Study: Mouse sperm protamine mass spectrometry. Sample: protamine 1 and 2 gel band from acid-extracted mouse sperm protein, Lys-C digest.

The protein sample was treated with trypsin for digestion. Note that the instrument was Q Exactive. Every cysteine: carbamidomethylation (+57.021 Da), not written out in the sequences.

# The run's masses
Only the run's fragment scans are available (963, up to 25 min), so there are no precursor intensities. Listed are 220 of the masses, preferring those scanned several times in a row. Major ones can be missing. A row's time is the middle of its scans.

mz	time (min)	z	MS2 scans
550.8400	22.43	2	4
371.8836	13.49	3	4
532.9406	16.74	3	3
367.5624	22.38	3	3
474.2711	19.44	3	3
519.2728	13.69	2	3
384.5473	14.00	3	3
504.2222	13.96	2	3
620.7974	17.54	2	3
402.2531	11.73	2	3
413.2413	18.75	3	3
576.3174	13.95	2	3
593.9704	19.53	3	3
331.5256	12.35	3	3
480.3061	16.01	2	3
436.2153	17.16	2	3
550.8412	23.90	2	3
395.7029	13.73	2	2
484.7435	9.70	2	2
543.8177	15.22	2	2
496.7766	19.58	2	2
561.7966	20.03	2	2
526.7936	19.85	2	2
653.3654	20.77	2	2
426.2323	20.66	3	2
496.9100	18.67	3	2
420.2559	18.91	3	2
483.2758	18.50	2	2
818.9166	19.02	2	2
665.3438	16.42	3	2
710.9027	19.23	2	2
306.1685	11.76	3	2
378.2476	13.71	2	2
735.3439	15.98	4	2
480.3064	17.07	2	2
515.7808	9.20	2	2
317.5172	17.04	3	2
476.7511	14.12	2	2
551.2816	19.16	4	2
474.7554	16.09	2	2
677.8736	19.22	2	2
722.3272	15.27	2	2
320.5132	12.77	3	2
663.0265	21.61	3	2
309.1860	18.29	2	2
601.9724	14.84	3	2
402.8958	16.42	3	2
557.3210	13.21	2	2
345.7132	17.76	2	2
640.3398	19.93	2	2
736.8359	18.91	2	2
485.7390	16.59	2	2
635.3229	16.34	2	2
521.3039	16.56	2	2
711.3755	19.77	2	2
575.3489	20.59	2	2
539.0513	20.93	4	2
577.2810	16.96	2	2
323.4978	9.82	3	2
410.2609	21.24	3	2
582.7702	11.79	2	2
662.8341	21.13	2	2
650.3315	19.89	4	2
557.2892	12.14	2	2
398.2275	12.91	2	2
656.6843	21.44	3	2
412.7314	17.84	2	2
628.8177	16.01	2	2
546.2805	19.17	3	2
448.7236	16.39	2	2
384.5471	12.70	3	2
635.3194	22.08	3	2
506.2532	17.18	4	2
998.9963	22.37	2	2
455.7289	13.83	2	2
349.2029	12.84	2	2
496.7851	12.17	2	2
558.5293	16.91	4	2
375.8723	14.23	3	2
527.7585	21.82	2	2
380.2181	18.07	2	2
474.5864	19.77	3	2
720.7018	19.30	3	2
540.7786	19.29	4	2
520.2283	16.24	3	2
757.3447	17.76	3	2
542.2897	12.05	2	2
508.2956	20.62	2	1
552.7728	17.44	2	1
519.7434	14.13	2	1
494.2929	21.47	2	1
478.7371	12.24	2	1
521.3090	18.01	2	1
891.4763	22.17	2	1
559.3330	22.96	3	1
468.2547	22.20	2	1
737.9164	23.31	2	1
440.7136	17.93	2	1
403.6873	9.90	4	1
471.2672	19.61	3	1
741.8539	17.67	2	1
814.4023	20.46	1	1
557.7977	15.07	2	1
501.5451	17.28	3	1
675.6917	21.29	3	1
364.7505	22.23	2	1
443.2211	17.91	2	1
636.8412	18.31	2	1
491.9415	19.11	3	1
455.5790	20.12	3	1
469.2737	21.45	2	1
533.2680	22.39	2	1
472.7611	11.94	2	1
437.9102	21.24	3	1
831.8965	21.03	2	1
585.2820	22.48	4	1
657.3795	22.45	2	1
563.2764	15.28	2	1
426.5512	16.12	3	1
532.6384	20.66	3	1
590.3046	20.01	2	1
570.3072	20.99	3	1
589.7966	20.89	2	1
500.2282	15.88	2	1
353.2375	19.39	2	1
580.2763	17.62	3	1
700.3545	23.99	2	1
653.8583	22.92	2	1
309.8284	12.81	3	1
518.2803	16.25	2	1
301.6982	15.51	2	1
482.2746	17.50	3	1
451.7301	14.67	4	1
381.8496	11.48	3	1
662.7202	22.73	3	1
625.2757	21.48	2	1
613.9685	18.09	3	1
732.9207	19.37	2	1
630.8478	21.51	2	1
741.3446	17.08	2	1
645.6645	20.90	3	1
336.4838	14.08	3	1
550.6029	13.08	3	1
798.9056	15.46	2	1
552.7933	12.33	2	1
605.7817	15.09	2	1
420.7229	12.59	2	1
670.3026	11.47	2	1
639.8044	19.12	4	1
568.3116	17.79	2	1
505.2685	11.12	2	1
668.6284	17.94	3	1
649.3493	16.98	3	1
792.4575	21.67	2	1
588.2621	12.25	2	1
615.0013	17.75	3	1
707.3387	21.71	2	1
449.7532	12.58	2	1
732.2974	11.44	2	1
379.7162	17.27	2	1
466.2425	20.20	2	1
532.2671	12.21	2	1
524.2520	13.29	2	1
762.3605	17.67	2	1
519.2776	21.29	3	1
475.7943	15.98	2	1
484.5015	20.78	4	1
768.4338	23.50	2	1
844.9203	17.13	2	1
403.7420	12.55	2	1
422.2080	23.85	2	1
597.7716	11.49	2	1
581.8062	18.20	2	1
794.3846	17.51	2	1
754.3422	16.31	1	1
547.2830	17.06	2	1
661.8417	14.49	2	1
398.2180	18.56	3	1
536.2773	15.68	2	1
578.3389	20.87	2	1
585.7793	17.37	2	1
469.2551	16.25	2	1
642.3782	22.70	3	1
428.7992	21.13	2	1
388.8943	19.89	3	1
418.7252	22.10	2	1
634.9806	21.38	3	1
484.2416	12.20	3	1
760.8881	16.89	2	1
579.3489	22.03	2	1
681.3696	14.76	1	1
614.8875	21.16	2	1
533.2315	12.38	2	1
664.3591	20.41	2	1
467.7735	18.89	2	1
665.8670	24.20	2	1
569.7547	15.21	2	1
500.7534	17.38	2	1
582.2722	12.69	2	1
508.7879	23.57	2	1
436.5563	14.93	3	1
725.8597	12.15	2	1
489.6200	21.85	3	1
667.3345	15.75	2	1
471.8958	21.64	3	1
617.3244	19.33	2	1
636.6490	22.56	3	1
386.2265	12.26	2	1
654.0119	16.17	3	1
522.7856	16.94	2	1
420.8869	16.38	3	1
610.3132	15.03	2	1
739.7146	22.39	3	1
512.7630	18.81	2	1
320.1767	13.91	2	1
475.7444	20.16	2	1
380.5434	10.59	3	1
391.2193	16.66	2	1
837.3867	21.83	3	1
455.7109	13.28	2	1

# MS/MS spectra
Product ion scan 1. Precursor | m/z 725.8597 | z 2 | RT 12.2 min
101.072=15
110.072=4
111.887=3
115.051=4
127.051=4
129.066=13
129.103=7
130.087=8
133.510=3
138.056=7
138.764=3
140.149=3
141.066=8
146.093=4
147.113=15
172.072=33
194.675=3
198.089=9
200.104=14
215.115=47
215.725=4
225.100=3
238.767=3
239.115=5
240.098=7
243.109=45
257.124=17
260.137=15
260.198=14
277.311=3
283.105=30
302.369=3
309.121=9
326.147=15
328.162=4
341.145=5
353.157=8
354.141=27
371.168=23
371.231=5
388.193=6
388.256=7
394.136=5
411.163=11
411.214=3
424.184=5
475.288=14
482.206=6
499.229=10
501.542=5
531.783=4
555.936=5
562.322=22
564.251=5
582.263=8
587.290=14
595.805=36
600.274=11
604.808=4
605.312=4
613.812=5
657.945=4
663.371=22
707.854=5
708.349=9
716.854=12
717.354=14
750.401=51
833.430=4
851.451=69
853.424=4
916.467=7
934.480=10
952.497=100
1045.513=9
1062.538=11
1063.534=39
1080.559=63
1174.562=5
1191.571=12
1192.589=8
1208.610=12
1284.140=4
Candidates, best first: {"GGGAQQTTSTSSQLK": "99%"}
Source protein: Uncharacterized protein CXorf65 homolog (Gm614, Q3V2K1)
What each peak is:
* 952.50 = y9+
* 851.45 = y8+
* 1080.56 = y10+
* 750.40 = y7+
* 215.12 = a4+
* 243.11 = b4+
* 1063.53 = y10-NH3+
* 595.81 = y11-H2O++
* 172.07 = b3+
* 354.14 = b5-NH3+
* 371.17 = b5+
* 663.37 = y6+
* 562.32 = y5+
* 257.12 = internal QQ
* 147.11 = y1+
* 101.07 = imm(Q)
* 260.20 = y2+
* 200.10 = internal AQ
* 475.29 = y4+
* 717.35 = p-NH3++
* 129.07 = internal GA
* 1208.61 = y11+
* 716.85 = p-H2O++
* 1062.54 = y10-H2O+
* 600.27 = b7+
* 499.23 = b6+
* 934.48 = y9-H2O+
* 353.16 = b5-H2O+
* 582.26 = b7-H2O+
* 130.09 = y1-NH3+
* 388.26 = y3+
* 129.10 = y1-H2O+
* 482.21 = b6-NH3+
* 371.23 = y3-NH3+
* 605.31 = y11++ iso1
* 833.43 = y8-H2O+
* 604.81 = y11++
* 115.05 = b2+
* 328.16 = internal AQQ
* 531.78 = y10-H2O++
* 225.10 = b4-H2O+

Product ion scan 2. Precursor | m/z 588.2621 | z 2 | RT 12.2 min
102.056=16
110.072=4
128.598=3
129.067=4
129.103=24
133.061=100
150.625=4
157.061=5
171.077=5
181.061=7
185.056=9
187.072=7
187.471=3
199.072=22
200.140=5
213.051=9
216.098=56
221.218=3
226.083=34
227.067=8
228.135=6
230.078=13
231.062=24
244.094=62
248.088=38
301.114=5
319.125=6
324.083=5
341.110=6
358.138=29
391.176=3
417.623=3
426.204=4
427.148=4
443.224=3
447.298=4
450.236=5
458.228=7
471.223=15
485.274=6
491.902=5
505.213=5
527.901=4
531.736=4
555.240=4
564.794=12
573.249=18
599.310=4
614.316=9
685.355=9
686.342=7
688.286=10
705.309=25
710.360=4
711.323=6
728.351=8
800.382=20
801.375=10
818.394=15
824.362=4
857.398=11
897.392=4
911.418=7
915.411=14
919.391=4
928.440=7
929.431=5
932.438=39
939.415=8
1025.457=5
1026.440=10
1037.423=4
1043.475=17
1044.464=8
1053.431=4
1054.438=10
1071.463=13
Candidates, best first: {"NENLKEEADN": "99%"}
Source protein: Sperm surface protein Sp17 (Spa17, Q62252)
What each peak is:
* 133.06 = y1+
* 244.09 = b2+
* 216.10 = a2+
* 932.44 = y8+
* 248.09 = y2+
* 226.08 = b2-H2O+
* 358.14 = b3+
* 705.31 = y6+
* 231.06 = y2-NH3+
* 800.38 = y7-H2O+
* 1043.48 = b9+
* 102.06 = imm(E)
* 818.39 = y7+
* 471.22 = b4+
* 915.41 = y8-NH3+
* 230.08 = y2-H2O+
* 857.40 = b7+
* 801.38 = y7-NH3+
* 688.29 = y6-NH3+
* 1026.44 = b9-NH3+
* 728.35 = b6+
* 227.07 = b2-NH3+
* 1044.46 = y9-NH3+
* 928.44 = b8+
* 187.07 = internal AD
* 458.23 = internal KEEA
* 911.42 = b8-NH3+
* 319.13 = y3+
* 341.11 = b3-NH3+
* 485.27 = internal ENLK
* 228.14 = internal NL
* 200.14 = internal NL-CO
* 1025.46 = b9-H2O+
* 301.11 = y3-H2O+
* 710.36 = b6-H2O+
* 599.31 = b5+
* 443.22 = a4+

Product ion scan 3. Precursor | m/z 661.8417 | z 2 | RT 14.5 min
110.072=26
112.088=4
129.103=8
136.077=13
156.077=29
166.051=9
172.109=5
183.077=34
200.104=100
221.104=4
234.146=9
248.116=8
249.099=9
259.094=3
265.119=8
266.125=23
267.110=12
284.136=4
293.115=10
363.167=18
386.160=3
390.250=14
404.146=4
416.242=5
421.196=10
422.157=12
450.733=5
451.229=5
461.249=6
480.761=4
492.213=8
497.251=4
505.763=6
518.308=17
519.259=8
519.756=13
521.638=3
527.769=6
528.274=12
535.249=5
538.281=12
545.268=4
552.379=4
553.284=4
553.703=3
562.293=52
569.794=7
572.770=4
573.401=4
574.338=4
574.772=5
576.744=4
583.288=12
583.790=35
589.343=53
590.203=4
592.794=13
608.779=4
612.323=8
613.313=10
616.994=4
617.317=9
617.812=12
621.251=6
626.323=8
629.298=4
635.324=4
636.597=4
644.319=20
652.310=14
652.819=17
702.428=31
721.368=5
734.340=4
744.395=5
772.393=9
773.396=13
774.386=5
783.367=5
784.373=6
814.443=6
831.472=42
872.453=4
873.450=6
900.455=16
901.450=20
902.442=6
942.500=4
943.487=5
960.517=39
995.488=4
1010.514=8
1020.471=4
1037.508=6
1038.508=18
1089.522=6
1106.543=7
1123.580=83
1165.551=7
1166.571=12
Candidates, best first: {"AQYEEIAQRSK": "99%"}
Source protein: Keratin, type II cytoskeletal 2 epidermal (KRT2, P35908, Homo sapiens) (or a close relative), a common contaminant
What each peak is:
* 200.10 = b2+
* 1123.58 = y9+
* 589.34 = y5+
* 562.29 = y9++
* 831.47 = y7+
* 960.52 = y8+
* 183.08 = b2-NH3+
* 702.43 = y6+
* 363.17 = b3+
* 518.31 = y4+
* 390.25 = y3+
* 136.08 = imm(Y)
* 617.81 = y10-NH3++
* 422.16 = internal YEE
* 293.12 = internal YE
* 234.15 = y2+
* 617.32 = y10-H2O++
* 492.21 = b4+
* 626.32 = y10++
* 265.12 = internal YE-CO
* 129.10 = y1-H2O+
* 1106.54 = y9-NH3+
* 814.44 = y7-NH3+
* 621.25 = b5+
* 172.11 = a2+
* 416.24 = y7++
* 943.49 = y8-NH3+
* 480.76 = y8++
* 942.50 = y8-H2O+
* 404.15 = internal YEE-H2O
* 553.28 = y9-H2O++
* 112.09 = imm(R-NH3)
* 734.34 = b6+
* 545.27 = b9++
* 259.09 = internal EE

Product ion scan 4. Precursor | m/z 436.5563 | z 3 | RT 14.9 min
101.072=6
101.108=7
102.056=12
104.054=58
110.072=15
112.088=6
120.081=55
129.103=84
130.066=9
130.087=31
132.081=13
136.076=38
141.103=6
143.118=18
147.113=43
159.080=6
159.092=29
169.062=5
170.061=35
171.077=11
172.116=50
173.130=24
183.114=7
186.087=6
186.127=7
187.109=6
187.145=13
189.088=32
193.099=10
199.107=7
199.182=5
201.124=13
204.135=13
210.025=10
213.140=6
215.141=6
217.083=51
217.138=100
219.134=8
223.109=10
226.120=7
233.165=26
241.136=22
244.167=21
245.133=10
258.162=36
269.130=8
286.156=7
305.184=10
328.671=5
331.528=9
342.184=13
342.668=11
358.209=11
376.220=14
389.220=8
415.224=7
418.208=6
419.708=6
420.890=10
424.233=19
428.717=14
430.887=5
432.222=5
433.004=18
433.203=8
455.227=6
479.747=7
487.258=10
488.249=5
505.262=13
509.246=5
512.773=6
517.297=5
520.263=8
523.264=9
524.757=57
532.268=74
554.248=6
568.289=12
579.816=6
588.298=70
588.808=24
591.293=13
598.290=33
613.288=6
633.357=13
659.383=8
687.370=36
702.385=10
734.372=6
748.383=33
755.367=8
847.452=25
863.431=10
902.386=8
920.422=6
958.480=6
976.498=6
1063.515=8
Candidates, best first: {"MISEVDKEATGK": "99%"}
Source protein: Centrin-1 (Cetn1, P41209)
What each peak is:
* 217.14 = a2+
* 129.10 = y1-H2O+
* 532.27 = y10++
* 104.05 = imm(M)
* 147.11 = y1+
* 748.38 = y7+
* 130.09 = y1-NH3+
* 847.45 = y8+
* 588.81 = y11++
* 424.23 = y8++
* 376.22 = y4+
* 204.14 = y2+
* 505.26 = y5+
* 633.36 = y6+
* 102.06 = imm(E)
* 358.21 = y4-H2O+
* 487.26 = y5-H2O+
* 305.18 = y3+
* 245.13 = b2+
* 523.26 = y10-H2O++
* 1063.52 = y10+
* 479.75 = y9-H2O++
* 101.11 = imm(K)
* 415.22 = y8-H2O++
* 187.11 = y2-NH3+
* 976.50 = y9+
* 958.48 = y9-H2O+
* 430.89 = p-NH3+++

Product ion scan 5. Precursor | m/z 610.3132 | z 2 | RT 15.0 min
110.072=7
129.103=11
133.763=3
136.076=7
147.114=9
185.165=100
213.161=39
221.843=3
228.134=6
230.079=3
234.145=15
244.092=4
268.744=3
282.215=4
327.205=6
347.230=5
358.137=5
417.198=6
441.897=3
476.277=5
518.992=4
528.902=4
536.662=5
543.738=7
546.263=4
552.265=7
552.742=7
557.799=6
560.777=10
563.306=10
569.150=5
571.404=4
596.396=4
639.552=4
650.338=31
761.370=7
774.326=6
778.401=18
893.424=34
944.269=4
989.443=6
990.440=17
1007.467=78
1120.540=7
Candidates, best first: {"VLNDQSSELSK": "99%"}
Source protein: Protein SPATA31F3 (Spata31f3, Q80YD3)
What each peak is:
* 185.17 = a2+
* 1007.47 = y9+
* 213.16 = b2+
* 893.42 = y8+
* 650.34 = y6+
* 778.40 = y7+
* 990.44 = y9-NH3+
* 234.15 = y2+
* 129.10 = y1-H2O+
* 563.31 = y5+
* 560.78 = y10++
* 147.11 = y1+
* 761.37 = y7-NH3+
* 1120.54 = y10+
* 552.27 = y10-NH3++
* 228.13 = internal LN
* 327.21 = b3+
* 417.20 = internal SSEL
* 358.14 = internal NDQ
* 347.23 = y3+
* 476.28 = y4+
* 244.09 = internal DQ
* 230.08 = internal ND

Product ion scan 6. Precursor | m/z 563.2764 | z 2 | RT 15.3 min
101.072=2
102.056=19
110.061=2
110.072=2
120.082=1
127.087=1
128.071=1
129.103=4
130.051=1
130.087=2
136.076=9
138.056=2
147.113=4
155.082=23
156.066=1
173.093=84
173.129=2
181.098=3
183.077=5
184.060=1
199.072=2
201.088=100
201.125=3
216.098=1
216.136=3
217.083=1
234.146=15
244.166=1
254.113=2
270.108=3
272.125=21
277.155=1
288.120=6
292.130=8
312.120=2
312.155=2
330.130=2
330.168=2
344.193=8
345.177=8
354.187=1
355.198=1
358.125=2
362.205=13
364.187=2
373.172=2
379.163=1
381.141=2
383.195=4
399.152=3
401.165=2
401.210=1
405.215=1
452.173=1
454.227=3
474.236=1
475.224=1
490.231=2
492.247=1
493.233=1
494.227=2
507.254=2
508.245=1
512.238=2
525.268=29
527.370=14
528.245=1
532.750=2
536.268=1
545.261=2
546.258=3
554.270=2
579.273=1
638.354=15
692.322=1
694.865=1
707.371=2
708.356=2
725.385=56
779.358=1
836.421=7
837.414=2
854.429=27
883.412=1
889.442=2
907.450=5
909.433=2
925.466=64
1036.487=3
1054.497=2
Candidates, best first: {"AEAESLYQSK": "99%"}
Source protein: Keratin, type II cytoskeletal 1 (KRT1, P04264, Homo sapiens) (or a close relative), a common contaminant
What each peak is:
* 201.09 = b2+
* 173.09 = a2+
* 925.47 = y8+
* 725.39 = y6+
* 525.27 = y4+
* 854.43 = y7+
* 272.13 = b3+
* 102.06 = imm(E)
* 638.35 = y5+
* 234.15 = y2+
* 362.21 = y3+
* 136.08 = imm(Y)
* 345.18 = y3-NH3+
* 344.19 = y3-H2O+
* 292.13 = internal YQ
* 836.42 = y7-H2O+
* 288.12 = internal AES
* 907.45 = y8-H2O+
* 183.08 = b2-H2O+
* 147.11 = y1+
* 129.10 = y1-H2O+
* 454.23 = y8-H2O++
* 270.11 = internal AES-H2O
* 201.13 = internal SL
* 216.14 = y2-H2O+
* 254.11 = b3-H2O+
* 707.37 = y6-H2O+
* 130.09 = y1-NH3+
* 173.13 = internal SL-CO
* 364.19 = internal SLY
* 312.12 = internal EAE-H2O
* 401.17 = b4+
* 101.07 = imm(Q)
* 554.27 = p-H2O++
* 330.13 = internal EAE
* 708.36 = y6-NH3+
* 373.17 = a4+
* 199.07 = internal ES-H2O
* 330.17 = internal ESL
* 312.16 = internal ESL-H2O
* 507.25 = y4-H2O+
* 379.16 = internal YQS
* 216.10 = internal QS
* 492.25 = internal SLYQ
* 405.22 = internal LYQ
* 217.08 = internal ES
* 493.23 = internal ESLY
* 277.16 = internal LY
* 508.25 = y4-NH3+
* 354.19 = y6-H2O++

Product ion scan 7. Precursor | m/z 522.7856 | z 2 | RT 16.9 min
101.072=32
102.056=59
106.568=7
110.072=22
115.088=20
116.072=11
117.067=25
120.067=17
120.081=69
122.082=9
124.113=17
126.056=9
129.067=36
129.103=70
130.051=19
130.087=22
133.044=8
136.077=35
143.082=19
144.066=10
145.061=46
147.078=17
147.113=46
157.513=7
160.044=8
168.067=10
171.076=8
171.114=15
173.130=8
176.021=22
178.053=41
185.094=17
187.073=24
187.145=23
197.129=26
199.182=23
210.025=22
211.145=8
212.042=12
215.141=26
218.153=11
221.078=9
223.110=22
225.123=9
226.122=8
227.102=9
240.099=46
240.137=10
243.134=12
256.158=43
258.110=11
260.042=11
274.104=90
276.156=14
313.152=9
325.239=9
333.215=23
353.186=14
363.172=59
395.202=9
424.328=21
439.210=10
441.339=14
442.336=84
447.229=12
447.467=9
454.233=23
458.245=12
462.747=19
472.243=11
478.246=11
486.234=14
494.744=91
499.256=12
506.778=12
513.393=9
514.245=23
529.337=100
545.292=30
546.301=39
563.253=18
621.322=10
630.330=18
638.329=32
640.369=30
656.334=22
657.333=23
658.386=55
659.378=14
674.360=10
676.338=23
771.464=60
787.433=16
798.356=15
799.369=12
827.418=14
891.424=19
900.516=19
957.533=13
Candidates, best first: {"SGEIEPVSVK": "99%"}
Source protein: 10 kDa heat shock protein, mitochondrial (Hspe1, Q64433)
What each peak is:
* 529.34 = y5+
* 274.10 = b3+
* 129.10 = y1-H2O+
* 771.46 = y7+
* 102.06 = imm(E)
* 658.39 = y6+
* 147.11 = y1+
* 145.06 = b2+
* 640.37 = y6-H2O+
* 117.07 = a2+
* 333.22 = y3+
* 130.09 = y1-NH3+
* 900.52 = y8+
* 957.53 = y9+

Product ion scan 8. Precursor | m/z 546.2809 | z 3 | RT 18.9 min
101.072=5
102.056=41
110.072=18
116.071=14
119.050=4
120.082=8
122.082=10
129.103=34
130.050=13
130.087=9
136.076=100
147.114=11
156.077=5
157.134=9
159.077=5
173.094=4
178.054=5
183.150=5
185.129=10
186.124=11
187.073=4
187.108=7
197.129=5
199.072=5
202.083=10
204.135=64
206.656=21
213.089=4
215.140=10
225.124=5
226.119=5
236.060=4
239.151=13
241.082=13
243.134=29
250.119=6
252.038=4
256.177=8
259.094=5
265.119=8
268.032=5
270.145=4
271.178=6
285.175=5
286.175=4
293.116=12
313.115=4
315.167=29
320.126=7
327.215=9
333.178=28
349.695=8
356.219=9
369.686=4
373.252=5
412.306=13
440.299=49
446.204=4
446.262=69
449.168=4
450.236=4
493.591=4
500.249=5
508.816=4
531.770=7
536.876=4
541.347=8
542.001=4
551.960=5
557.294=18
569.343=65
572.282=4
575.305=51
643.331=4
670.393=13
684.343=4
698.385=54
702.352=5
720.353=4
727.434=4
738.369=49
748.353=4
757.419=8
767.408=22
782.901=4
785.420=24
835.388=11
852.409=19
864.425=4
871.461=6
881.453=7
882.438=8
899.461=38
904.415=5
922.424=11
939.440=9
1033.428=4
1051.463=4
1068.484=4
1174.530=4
Candidates, best first: {"VRALEESNYELEGK": "99%"}
Source protein: Keratin, type I cytoskeletal 10 (KRT10, P13645, Homo sapiens) (or a close relative), a common contaminant
What each peak is:
* 136.08 = imm(Y)
* 446.26 = y4+
* 569.34 = b5+
* 204.14 = y2+
* 698.39 = b6+
* 575.31 = y5+
* 440.30 = b4+
* 738.37 = y6+
* 102.06 = imm(E)
* 899.46 = b8+
* 129.10 = y1-H2O+
* 315.17 = y3-H2O+
* 243.13 = internal LE
* 333.18 = y3+
* 785.42 = b7+
* 767.41 = b7-H2O+
* 852.41 = y7+
* 557.29 = y5-H2O+
* 239.15 = b2-NH3+
* 241.08 = internal EE-H2O
* 412.31 = a4+
* 670.39 = a6+
* 293.12 = internal YE
* 835.39 = y7-NH3+
* 186.12 = y2-H2O+
* 147.11 = y1+
* 922.42 = y8-NH3+
* 185.13 = internal AL
* 202.08 = internal SN
* 215.14 = internal LE-CO
* 939.44 = y8+
* 157.13 = internal AL-CO
* 327.22 = b3+
* 130.09 = y1-NH3+
* 256.18 = b2+
* 541.35 = a5+
* 265.12 = internal YE-CO
* 757.42 = a7+
* 882.44 = b8-NH3+
* 349.70 = b6++
* 531.77 = b9++
* 187.11 = y2-NH3+
* 881.45 = b8-H2O+
* 871.46 = a8+
* 225.12 = internal LE-H2O
* 159.08 = internal EG-CO
* 259.09 = internal EE
* 285.18 = b5++
* 369.69 = y6++
* 450.24 = b8++
* 187.07 = internal EG
* 720.35 = y6-H2O+
* 1174.53 = b10-NH3+
* 1051.46 = y9-NH3+
* 1068.48 = y9+

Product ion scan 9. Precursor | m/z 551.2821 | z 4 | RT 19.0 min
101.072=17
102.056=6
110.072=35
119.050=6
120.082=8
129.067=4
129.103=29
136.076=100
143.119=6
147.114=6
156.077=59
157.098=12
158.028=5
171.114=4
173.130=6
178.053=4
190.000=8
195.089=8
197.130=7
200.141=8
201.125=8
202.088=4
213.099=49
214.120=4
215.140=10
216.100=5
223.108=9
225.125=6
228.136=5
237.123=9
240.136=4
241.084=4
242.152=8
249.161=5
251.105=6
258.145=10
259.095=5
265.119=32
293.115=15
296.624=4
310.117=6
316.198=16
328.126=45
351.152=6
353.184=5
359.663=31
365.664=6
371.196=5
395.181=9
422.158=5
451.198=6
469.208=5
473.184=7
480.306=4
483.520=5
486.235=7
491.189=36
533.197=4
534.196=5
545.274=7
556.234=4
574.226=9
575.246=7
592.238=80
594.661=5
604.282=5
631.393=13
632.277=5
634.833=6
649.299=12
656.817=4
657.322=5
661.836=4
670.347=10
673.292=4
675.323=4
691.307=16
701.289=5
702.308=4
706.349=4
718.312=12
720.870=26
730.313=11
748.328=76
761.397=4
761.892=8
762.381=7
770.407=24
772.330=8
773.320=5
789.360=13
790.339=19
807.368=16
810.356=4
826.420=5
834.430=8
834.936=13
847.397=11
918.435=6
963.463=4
Candidates, best first: {"YEELQVTAGRHGDDLRNTK": "99%"}
Source protein: Keratin, type II cytoskeletal 6A (Krt6a, P50446) (or a close relative), a common contaminant
What each peak is:
* 136.08 = imm(Y)
* 110.07 = imm(H)
* 265.12 = a2+
* 129.10 = y1-H2O+
* 720.87 = y13++
* 770.41 = y14++
* 101.07 = imm(Q)
* 316.20 = y5++
* 293.12 = b2+
* 834.94 = y15++ iso1
* 631.39 = y5+
* 670.35 = y12++
* 761.89 = y14-NH3++
* 834.43 = y15++
* 486.24 = b13+++
* 102.06 = imm(E)
* 634.83 = y11++
* 310.12 = internal HGD
* 147.11 = y1+
* 353.18 = internal ELQ-H2O
* 422.16 = b3+
* 371.20 = internal ELQ
* 661.84 = y12-NH3++
* 761.40 = y14-H2O++

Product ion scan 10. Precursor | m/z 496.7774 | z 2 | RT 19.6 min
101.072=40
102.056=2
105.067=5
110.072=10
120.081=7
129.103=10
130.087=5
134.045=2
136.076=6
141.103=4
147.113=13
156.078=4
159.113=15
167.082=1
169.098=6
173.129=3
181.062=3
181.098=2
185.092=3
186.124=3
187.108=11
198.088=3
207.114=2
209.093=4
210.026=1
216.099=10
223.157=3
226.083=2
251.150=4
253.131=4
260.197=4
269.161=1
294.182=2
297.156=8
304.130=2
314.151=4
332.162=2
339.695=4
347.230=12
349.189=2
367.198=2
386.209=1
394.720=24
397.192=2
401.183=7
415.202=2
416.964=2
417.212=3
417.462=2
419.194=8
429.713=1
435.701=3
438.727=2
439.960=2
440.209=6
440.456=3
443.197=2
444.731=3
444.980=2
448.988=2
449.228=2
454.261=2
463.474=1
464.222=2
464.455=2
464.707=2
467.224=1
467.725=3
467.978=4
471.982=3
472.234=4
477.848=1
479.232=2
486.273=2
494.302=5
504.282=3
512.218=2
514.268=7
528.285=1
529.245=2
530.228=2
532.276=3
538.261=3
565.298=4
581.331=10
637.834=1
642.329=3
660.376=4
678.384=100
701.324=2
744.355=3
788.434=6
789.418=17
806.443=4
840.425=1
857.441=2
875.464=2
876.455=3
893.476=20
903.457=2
Candidates, best first: {"VSQPSFSIK": "99%"}
Source protein: Ciliary microtubule associated protein 1A (Cimap1a, Q920N1)
What each peak is:
* 678.38 = y6+
* 101.07 = imm(Q)
* 394.72 = y7-H2O++
* 893.48 = y8+
* 789.42 = y7-NH3+
* 159.11 = a2+
* 147.11 = y1+
* 347.23 = y3+
* 187.11 = b2+
* 129.10 = y1-H2O+
* 216.10 = internal SQ
* 581.33 = y5+
* 297.16 = b3-H2O+
* 419.19 = internal PSFS
* 120.08 = imm(F)
* 788.43 = y7-H2O+
* 169.10 = b2-H2O+
* 130.09 = y1-NH3+
* 494.30 = y4+
* 660.38 = y6-H2O+
* 339.70 = y6++
* 314.15 = internal PSF-H2O
* 806.44 = y7+
* 260.20 = y2+
* 198.09 = internal SQ-H2O
* 532.28 = internal PSFSI
* 185.09 = internal PS
* 876.46 = y8-NH3+
* 332.16 = internal PSF
* 875.46 = y8-H2O+
* 438.73 = y8-NH3++
* 167.08 = internal PS-H2O

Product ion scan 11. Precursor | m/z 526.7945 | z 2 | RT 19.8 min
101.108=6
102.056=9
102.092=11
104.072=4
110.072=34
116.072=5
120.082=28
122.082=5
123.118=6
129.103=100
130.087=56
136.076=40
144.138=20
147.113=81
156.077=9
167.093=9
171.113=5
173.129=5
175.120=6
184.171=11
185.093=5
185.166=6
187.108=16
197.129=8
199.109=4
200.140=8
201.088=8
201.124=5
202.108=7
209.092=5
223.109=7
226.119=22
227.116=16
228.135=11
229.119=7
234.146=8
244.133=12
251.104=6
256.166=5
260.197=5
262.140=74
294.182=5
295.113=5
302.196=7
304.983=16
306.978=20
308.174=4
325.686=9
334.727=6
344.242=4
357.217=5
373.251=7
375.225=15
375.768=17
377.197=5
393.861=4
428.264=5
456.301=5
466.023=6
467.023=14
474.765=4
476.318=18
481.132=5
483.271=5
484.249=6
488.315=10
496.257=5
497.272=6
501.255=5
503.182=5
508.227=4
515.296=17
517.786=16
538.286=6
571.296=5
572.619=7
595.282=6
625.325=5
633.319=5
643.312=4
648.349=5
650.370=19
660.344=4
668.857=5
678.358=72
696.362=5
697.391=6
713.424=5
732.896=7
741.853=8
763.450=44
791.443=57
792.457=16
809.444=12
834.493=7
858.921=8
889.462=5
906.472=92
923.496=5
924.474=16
Candidates, best first: {"SRLASYLDK": "99%"}
Source protein: Keratin, type I cytoskeletal 9 (KRT9, P35527, Homo sapiens) (or a close relative), a common contaminant
What each peak is:
* 129.10 = y1-H2O+
* 906.47 = b8+
* 147.11 = y1+
* 262.14 = y2+
* 678.36 = b6+
* 791.44 = b7+
* 130.09 = y1-NH3+
* 763.45 = a7+
* 136.08 = imm(Y)
* 515.30 = b5+
* 227.12 = b2-NH3+
* 517.79 = p-H2O++
* 375.23 = y3+
* 809.44 = y7+
* 244.13 = y2-H2O+
* 223.11 = internal SY-CO
* 229.12 = internal LD
* 101.11 = imm(K)
* 538.29 = y4+
* 251.10 = internal SY
* 201.12 = internal LD-CO
* 625.33 = y5+
* 428.26 = b4+
* 696.36 = y6+
* 357.22 = y3-H2O+
* 483.27 = y8++
* 474.77 = y8-NH3++
* 660.34 = b6-H2O+

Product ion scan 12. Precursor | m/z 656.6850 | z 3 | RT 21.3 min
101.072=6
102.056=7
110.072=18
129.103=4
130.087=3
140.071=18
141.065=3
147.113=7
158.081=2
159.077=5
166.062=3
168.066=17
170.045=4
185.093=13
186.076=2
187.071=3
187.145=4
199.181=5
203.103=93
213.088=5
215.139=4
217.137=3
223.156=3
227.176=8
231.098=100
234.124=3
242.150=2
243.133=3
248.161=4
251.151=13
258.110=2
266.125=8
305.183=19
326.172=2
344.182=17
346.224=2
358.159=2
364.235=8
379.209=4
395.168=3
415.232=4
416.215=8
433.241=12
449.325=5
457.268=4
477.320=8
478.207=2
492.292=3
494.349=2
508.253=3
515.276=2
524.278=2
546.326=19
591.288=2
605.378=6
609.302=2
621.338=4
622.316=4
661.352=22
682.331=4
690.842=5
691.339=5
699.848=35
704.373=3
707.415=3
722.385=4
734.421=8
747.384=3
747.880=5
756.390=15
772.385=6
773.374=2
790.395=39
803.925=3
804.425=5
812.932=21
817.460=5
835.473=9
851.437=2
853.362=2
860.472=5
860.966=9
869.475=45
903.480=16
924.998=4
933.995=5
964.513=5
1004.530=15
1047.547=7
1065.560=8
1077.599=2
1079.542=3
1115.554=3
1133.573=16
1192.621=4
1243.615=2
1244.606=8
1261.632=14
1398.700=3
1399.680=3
Candidates, best first: {"TEILLHQETIEDIQGTK": "99%"}
Source protein: Cilia- and flagella-associated protein 276 (Cfap276, Q9DAD0)
What each peak is:
* 231.10 = b2+
* 203.10 = a2+
* 869.48 = y15++
* 790.40 = y7+
* 699.85 = y12++
* 661.35 = y6+
* 812.93 = y14++
* 546.33 = y5+
* 305.18 = y3+
* 110.07 = imm(H)
* 344.18 = b3+
* 903.48 = y8+
* 1133.57 = y10+
* 1004.53 = y9+
* 756.39 = y13++
* 1261.63 = y11+
* 251.15 = internal LH
* 433.24 = y4+
* 860.97 = y15-NH3++
* 835.47 = b7+
* 1065.56 = b9+
* 477.32 = internal ILLH
* 364.24 = internal LLH
* 227.18 = internal IL
* 266.13 = internal HQ
* 1244.61 = y11-NH3+
* 416.22 = y4-NH3+
* 1047.55 = b9-H2O+
* 147.11 = y1+
* 102.06 = imm(E)
* 101.07 = imm(Q)
* 772.39 = y7-H2O+
* 199.18 = internal IL-CO
* 964.51 = b8+
* 860.47 = y15-H2O++
* 934.00 = y16++
* 747.88 = y13-NH3++
* 817.46 = b7-H2O+
* 691.34 = y12-NH3++
* 690.84 = y12-H2O++
* 159.08 = internal GT
* 213.09 = b2-H2O+
* 804.43 = y14-NH3++
* 129.10 = y1-H2O+
* 215.14 = internal TI
* 379.21 = internal LHQ
* 415.23 = y4-H2O+
* 248.16 = y2+
* 457.27 = b4+
* 187.15 = internal TI-CO
* 622.32 = y11-H2O++
* 925.00 = y16-H2O++
* 1398.70 = y12+
* 707.42 = b6+
* 492.29 = internal LLHQ
* 223.16 = internal LH-CO
* 803.93 = y14-H2O++
* 1115.55 = y10-H2O+
* 243.13 = internal EI
* 395.17 = internal HQE
* 508.25 = internal LHQE
* 141.07 = internal GT-H2O
* 747.38 = y13-H2O++
* 130.09 = y1-NH3+
* 1243.62 = y11-H2O+
* 524.28 = b9-H2O++
* 773.37 = y7-NH3+
* 326.17 = b3-H2O+
* 358.16 = internal IED
* 242.15 = internal IQ
* 258.11 = internal QE

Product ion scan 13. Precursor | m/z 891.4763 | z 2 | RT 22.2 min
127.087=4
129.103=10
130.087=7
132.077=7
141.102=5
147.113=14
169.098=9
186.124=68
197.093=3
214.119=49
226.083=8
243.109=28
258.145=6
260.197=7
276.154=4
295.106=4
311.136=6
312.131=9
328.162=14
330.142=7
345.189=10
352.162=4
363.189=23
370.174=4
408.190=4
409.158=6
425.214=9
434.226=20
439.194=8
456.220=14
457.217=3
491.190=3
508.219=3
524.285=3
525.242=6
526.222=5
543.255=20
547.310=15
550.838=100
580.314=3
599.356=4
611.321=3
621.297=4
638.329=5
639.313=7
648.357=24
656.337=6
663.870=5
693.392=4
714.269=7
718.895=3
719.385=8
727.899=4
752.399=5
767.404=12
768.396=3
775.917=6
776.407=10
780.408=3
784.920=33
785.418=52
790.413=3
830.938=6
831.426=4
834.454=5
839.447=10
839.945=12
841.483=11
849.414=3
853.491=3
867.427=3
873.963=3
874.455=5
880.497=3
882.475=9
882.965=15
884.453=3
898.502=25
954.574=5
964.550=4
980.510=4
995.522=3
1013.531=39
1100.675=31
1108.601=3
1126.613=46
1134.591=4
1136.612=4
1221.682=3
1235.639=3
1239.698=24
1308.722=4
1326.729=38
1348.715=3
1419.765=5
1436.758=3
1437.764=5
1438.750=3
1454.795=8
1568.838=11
Candidates, best first: {"NVNQSLLDLHTLASEK": "99%"}
Source protein: Ferritin, mitochondrial (Ftmt, Q9D5H4)
What each peak is:
* 186.12 = a2+
* 785.42 = y7+
* 214.12 = b2+
* 1126.61 = y10+
* 1013.53 = y9+
* 1326.73 = y12+
* 784.92 = y14++
* 243.11 = internal NQ
* 898.50 = y8+
* 648.36 = y6+
* 1239.70 = y11+
* 363.19 = y3+
* 543.26 = b5+
* 434.23 = y4+
* 882.97 = p-NH3++
* 547.31 = y5+
* 456.22 = b4+
* 328.16 = b3+
* 147.11 = y1+
* 767.40 = y7-H2O+
* 1568.84 = y14+
* 776.41 = y14-NH3++
* 129.10 = y1-H2O+
* 882.48 = p-H2O++
* 312.13 = internal NQS-H2O
* 719.39 = y13-NH3++
* 1454.80 = y13+
* 439.19 = b4-NH3+
* 330.14 = internal NQS
* 639.31 = b6-NH3+
* 130.09 = y1-NH3+
* 525.24 = b5-H2O+
* 656.34 = b6+
* 311.14 = b3-NH3+
* 775.92 = y14-H2O++
* 258.15 = y2-H2O+
* 663.87 = y12++
* 834.45 = y15++
* 1437.76 = y13-NH3+
* 1419.77 = b13+
* 752.40 = b7-NH3+
* 526.22 = b5-NH3+
* 638.33 = b6-H2O+
* 276.15 = y2+
* 1134.59 = b10+
* 1308.72 = y12-H2O+
* 980.51 = b9-NH3+
* 727.90 = y13++
* 867.43 = b8-NH3+
* 197.09 = b2-NH3+
* 1235.64 = b11+
* 768.40 = y7-NH3+
* 880.50 = y8-H2O+
* 718.90 = y13-H2O++
* 995.52 = y9-H2O+
* 884.45 = b8+
* 1348.72 = b12+
* 1108.60 = y10-H2O+
* 1221.68 = y11-H2O+

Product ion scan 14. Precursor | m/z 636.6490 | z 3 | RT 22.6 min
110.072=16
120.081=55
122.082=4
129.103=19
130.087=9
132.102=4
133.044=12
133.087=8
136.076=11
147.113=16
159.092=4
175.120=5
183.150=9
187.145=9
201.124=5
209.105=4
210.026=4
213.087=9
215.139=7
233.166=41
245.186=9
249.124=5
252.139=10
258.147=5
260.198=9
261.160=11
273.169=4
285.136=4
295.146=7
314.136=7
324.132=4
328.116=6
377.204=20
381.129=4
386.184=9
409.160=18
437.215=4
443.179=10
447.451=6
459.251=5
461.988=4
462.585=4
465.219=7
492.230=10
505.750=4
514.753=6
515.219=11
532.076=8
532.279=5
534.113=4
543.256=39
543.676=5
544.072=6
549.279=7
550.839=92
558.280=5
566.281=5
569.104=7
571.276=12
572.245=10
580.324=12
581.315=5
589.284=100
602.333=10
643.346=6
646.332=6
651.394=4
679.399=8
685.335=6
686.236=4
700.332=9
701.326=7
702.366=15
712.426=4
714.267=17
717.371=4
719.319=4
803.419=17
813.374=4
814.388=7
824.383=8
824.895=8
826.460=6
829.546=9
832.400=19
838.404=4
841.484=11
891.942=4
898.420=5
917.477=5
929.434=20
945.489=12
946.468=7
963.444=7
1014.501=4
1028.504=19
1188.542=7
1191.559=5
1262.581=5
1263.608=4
Candidates, best first: {"LFTFHADICTLPDTEK": "99%"}
Source protein: Albumin (ALB, P02769, Bos taurus), a common contaminant
What each peak is:
* 589.28 = y5+
* 120.08 = imm(F)
* 233.17 = a2+
* 377.20 = y3+
* 129.10 = y1-H2O+
* 832.40 = b7+
* 803.42 = y7+
* 110.07 = imm(H)
* 147.11 = y1+
* 702.37 = y6+
* 133.04 = imm(C(cam))
* 945.49 = b8+
* 571.28 = y5-H2O+
* 261.16 = b2+
* 443.18 = internal PDTE
* 492.23 = y4+
* 130.09 = y1-NH3+
* 700.33 = y12++
* 187.15 = internal TL-CO
* 213.09 = internal PD
* 386.18 = internal TFH
* 824.38 = y14++
* 963.44 = y8+
* 1188.54 = b10-H2O+
* 814.39 = b7-H2O+
* 215.14 = internal TL
* 295.15 = y5++
* 314.14 = internal PDT
* 685.34 = y6-NH3+
* 646.33 = b5+
* 1262.58 = y11+
* 1191.56 = y10+
* 258.15 = y2-H2O+
* 249.12 = internal FT
* 717.37 = b6+
* 324.13 = internal HAD
* 437.22 = internal HADI
* 285.14 = internal FH
* 209.11 = internal HA

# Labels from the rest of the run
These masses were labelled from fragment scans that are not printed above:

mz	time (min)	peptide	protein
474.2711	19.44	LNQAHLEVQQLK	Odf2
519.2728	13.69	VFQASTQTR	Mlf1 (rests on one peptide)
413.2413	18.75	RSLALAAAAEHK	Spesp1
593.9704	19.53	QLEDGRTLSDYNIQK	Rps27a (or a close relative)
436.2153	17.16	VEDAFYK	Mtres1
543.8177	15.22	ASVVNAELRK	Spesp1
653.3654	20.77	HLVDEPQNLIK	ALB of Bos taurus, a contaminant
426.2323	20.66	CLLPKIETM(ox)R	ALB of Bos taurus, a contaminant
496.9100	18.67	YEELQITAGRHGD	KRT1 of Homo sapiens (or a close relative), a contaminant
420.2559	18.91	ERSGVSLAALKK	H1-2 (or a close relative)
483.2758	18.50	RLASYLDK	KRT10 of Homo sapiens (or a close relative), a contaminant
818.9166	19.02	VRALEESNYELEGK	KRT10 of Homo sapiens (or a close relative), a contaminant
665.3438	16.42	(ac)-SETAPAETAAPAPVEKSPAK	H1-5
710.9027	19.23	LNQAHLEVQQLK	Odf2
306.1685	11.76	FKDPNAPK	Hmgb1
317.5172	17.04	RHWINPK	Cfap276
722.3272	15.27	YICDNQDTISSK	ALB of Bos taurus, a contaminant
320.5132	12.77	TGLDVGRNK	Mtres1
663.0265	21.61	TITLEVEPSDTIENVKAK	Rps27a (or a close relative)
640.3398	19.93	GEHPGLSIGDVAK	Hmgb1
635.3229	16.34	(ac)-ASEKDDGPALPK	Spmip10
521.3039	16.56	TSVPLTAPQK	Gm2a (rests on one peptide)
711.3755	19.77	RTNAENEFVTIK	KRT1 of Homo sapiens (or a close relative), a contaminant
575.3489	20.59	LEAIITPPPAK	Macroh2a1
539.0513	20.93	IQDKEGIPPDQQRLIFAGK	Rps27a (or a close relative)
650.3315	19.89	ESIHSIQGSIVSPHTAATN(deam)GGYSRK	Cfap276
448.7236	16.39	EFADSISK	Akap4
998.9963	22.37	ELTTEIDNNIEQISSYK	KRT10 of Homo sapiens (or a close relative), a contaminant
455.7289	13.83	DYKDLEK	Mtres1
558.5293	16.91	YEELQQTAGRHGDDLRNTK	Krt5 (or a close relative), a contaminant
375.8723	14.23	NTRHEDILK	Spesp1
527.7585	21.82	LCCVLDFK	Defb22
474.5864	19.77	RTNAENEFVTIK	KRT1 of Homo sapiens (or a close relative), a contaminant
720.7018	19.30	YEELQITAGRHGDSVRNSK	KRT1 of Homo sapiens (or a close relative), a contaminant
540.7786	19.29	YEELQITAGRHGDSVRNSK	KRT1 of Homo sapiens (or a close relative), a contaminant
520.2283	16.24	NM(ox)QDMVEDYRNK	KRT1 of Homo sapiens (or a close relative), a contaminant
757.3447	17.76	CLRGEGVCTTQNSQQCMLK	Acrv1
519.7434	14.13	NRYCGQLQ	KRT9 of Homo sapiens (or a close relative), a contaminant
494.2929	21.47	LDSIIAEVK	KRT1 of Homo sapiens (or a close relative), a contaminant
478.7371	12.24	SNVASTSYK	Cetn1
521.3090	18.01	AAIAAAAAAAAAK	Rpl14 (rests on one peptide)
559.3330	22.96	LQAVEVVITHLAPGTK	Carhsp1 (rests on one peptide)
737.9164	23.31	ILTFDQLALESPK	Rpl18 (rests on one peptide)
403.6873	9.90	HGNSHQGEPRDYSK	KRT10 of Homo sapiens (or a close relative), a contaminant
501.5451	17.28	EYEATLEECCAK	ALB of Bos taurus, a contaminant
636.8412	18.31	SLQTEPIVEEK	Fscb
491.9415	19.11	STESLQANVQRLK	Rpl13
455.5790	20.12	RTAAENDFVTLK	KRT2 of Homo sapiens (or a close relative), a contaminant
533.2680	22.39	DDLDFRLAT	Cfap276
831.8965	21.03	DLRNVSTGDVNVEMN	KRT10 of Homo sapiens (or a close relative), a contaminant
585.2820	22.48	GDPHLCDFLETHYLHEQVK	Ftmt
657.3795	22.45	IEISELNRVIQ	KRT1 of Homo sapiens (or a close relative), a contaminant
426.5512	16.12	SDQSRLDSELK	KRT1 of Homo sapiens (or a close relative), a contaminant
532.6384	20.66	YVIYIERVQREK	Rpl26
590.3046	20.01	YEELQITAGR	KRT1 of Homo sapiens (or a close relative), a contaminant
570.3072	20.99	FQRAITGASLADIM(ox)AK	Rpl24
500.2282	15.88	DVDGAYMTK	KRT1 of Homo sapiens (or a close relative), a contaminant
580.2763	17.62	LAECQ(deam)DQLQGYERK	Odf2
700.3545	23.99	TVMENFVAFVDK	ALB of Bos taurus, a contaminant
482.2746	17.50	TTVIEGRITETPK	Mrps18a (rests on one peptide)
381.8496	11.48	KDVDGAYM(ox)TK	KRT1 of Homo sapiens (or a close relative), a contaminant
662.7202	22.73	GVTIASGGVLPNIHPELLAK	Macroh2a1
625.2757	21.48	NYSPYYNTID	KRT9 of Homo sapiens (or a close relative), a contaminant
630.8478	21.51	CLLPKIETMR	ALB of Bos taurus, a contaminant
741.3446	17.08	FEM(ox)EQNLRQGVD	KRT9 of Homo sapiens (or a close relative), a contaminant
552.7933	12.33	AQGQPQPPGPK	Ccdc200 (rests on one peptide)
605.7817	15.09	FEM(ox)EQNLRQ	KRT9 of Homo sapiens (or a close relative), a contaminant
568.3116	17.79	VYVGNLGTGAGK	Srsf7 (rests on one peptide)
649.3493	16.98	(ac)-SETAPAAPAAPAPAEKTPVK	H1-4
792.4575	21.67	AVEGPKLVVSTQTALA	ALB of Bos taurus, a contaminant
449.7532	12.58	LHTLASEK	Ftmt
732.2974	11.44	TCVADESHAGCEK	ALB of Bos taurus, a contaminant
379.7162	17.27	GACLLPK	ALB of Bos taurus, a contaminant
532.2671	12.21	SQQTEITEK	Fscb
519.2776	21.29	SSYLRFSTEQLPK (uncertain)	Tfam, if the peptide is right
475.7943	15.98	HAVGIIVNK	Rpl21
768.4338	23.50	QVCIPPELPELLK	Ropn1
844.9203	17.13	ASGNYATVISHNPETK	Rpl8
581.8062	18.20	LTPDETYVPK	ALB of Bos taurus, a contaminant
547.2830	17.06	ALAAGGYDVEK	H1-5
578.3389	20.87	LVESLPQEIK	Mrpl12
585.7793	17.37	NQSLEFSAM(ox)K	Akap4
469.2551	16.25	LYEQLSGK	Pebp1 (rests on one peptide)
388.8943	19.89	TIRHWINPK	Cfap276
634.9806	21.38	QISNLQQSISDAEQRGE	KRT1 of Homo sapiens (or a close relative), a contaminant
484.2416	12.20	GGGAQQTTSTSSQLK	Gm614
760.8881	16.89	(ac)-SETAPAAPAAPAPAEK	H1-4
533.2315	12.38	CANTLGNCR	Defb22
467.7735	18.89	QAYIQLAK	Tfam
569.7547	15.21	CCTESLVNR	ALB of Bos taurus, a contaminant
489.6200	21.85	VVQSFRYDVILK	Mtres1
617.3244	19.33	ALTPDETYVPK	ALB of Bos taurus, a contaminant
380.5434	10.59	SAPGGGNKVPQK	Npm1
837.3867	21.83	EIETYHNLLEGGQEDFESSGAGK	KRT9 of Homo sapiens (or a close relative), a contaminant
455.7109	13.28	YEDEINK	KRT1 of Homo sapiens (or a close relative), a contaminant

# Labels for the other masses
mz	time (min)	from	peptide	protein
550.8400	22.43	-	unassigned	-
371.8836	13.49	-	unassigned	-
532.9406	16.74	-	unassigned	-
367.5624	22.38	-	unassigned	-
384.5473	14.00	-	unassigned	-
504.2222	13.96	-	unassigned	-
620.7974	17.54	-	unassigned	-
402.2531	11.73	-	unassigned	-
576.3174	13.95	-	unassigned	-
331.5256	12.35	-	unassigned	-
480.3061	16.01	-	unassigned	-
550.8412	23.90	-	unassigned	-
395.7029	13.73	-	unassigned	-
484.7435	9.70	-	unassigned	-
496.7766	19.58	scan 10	VSQPSFSIK	Cimap1a
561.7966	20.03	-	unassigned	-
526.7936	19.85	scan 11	SRLASYLDK	KRT9 of Homo sapiens (or a close relative), a contaminant
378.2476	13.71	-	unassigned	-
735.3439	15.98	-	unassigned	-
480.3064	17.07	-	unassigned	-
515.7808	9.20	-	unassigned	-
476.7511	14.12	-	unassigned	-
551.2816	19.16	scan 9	YEELQVTAGRHGDDLRNTK	Krt6a (or a close relative), a contaminant
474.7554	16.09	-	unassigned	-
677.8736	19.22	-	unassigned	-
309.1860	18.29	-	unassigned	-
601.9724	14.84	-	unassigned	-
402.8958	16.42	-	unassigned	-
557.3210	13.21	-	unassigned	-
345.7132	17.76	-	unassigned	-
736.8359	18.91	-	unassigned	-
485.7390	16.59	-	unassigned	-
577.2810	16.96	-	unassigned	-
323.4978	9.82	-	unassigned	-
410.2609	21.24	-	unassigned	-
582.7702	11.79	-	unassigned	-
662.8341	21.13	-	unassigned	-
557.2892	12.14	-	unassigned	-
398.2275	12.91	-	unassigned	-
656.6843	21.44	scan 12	TEILLHQETIEDIQGTK	Cfap276
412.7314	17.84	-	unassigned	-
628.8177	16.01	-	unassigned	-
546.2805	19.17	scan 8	VRALEESNYELEGK	KRT10 of Homo sapiens (or a close relative), a contaminant
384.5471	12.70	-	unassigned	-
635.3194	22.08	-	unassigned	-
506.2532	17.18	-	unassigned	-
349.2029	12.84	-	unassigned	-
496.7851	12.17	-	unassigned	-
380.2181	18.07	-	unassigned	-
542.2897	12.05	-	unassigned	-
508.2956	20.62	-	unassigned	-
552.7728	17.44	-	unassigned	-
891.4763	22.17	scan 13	NVNQSLLDLHTLASEK	Ftmt
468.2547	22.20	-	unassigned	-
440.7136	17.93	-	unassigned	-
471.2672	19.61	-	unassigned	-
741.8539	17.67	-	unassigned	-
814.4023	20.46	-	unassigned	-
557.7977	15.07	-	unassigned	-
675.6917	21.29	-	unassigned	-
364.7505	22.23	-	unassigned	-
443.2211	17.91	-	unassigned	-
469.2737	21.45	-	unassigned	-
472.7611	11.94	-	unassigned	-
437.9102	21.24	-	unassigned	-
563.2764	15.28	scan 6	AEAESLYQSK	KRT1 of Homo sapiens (or a close relative), a contaminant
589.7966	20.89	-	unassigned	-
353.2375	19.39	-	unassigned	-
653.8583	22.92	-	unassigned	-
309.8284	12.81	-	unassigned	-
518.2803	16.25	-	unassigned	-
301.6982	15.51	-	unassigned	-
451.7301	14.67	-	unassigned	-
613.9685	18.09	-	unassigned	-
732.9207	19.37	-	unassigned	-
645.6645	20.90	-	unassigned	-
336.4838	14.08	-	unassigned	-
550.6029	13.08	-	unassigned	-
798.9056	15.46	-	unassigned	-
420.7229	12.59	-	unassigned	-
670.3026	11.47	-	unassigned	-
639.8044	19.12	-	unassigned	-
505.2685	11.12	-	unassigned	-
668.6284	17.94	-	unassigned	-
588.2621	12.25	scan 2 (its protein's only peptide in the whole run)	NENLKEEADN	Spa17 (rests on one peptide)
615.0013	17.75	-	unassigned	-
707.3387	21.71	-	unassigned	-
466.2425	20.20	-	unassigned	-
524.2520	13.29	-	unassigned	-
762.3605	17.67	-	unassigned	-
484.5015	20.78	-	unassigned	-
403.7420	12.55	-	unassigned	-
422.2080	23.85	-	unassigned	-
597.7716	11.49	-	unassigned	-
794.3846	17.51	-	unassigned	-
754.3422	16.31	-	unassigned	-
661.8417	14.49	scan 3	AQYEEIAQRSK	KRT2 of Homo sapiens (or a close relative), a contaminant
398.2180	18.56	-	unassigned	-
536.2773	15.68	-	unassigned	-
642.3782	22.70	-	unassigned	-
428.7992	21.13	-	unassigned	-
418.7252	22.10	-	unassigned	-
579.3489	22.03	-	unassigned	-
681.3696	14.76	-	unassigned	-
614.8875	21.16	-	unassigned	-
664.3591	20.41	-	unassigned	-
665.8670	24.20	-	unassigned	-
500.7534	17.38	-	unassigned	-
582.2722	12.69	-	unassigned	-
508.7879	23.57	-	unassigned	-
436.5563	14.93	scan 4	MISEVDKEATGK	Cetn1
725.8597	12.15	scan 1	GGGAQQTTSTSSQLK	Gm614
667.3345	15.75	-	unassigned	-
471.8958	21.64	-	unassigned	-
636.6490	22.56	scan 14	LFTFHADICTLPDTEK	ALB of Bos taurus, a contaminant
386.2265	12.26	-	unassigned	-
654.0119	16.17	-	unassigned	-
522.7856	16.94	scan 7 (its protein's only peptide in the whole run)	SGEIEPVSVK	Hspe1 (rests on one peptide)
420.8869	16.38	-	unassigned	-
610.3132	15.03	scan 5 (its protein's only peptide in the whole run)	VLNDQSSELSK	Spata31f3 (rests on one peptide)
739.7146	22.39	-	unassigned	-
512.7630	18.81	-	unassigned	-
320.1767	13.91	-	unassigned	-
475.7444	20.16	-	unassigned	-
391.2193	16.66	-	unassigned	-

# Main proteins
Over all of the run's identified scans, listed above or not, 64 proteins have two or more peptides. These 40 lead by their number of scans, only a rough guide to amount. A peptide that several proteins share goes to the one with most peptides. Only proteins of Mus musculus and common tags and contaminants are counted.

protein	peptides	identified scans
Keratin, type II cytoskeletal 1 (KRT1, P04264, Homo sapiens), a common contaminant	25	41
Albumin (ALB, P02769, Bos taurus), a common contaminant	29	36
Keratin, type I cytoskeletal 9 (KRT9, P35527, Homo sapiens), a common contaminant	19	26
Cilia- and flagella-associated protein 276 (Cfap276, Q9DAD0)	17	25
Keratin, type I cytoskeletal 10 (KRT10, P13645, Homo sapiens), a common contaminant	16	25
Sperm equatorial segment protein 1 (Spesp1, Q9D5A0)	11	22
Outer dense fiber protein 2 (Odf2, A3KGV1)	12	18
Ferritin, mitochondrial (Ftmt, Q9D5H4)	11	15
Ubiquitin-ribosomal protein eS31 fusion protein (Rps27a, P62983) (or a close relative)	6	13
Keratin, type II cytoskeletal 2 epidermal (KRT2, P35908, Homo sapiens), a common contaminant	9	12
Protamine-2 (Prm2, P07978)	2	11
Histone H2A type 2-A (Hist2h2aa1, Q6GSS7) (or a close relative)	9	10
Histone H1.2 (H1-2, P15864)	6	8
Uncharacterized protein CXorf65 homolog (Gm614, Q3V2K1)	5	8
Beta-defensin 22 (Defb22, Q8BVC1)	5	8
Histone H1.4 (H1-4, P43274)	4	8
Large ribosomal subunit protein uL22 (Rpl17, Q9CPR4)	5	7
Keratin, type II cytoskeletal 6A (Krt6a, P50446), a common contaminant	4	7
Mitochondrial transcription rescue factor 1 (Mtres1, Q9CQF4)	4	7
Large ribosomal subunit protein eL24 (Rpl24, Q8BP67)	6	6
Transcription factor A, mitochondrial (Tfam, P40630)	6	6
Large ribosomal subunit protein eL6 (Rpl6, P47911)	5	6
Protein SPMIP9 (Spmip9, Q9DAG4)	4	6
Histone H1.5 (H1-5, P43276)	4	6
Acrosomal protein SP-10 (Acrv1, P50289)	3	6
Sperm protamine P1 (Prm1, P02319)	2	6
Centrin-1 (Cetn1, P41209)	4	5
Sperm-associated microtubule inner protein 10 (Spmip10, Q9D9I1)	4	5
Large ribosomal subunit protein eL13 (Rpl13, P47963)	4	5
High mobility group protein B4 (Hmgb4, Q6P8W9)	3	5
High mobility group protein B1 (Hmgb1, P63158)	4	4
Ciliary microtubule associated protein 1A (Cimap1a, Q920N1)	4	4
Histone H1.3 (H1-3, P43277)	3	4
Hemoglobin subunit alpha (Hba, P01942)	3	4
Phospholipase B-like 1 (Plbd1, Q8VCI0)	3	4
Cytochrome c, testis-specific (Cyct, P00015)	3	4
Large ribosomal subunit protein uL2 (Rpl8, P62918)	2	4
Sperm mitochondrial-associated cysteine-rich protein (Smcp, P15265)	2	4
Large ribosomal subunit protein bL12m (Mrpl12, Q9DB15)	3	3
ATP synthase peripheral stalk subunit OSCP, mitochondrial (Atp5po, Q9DB20)	3	3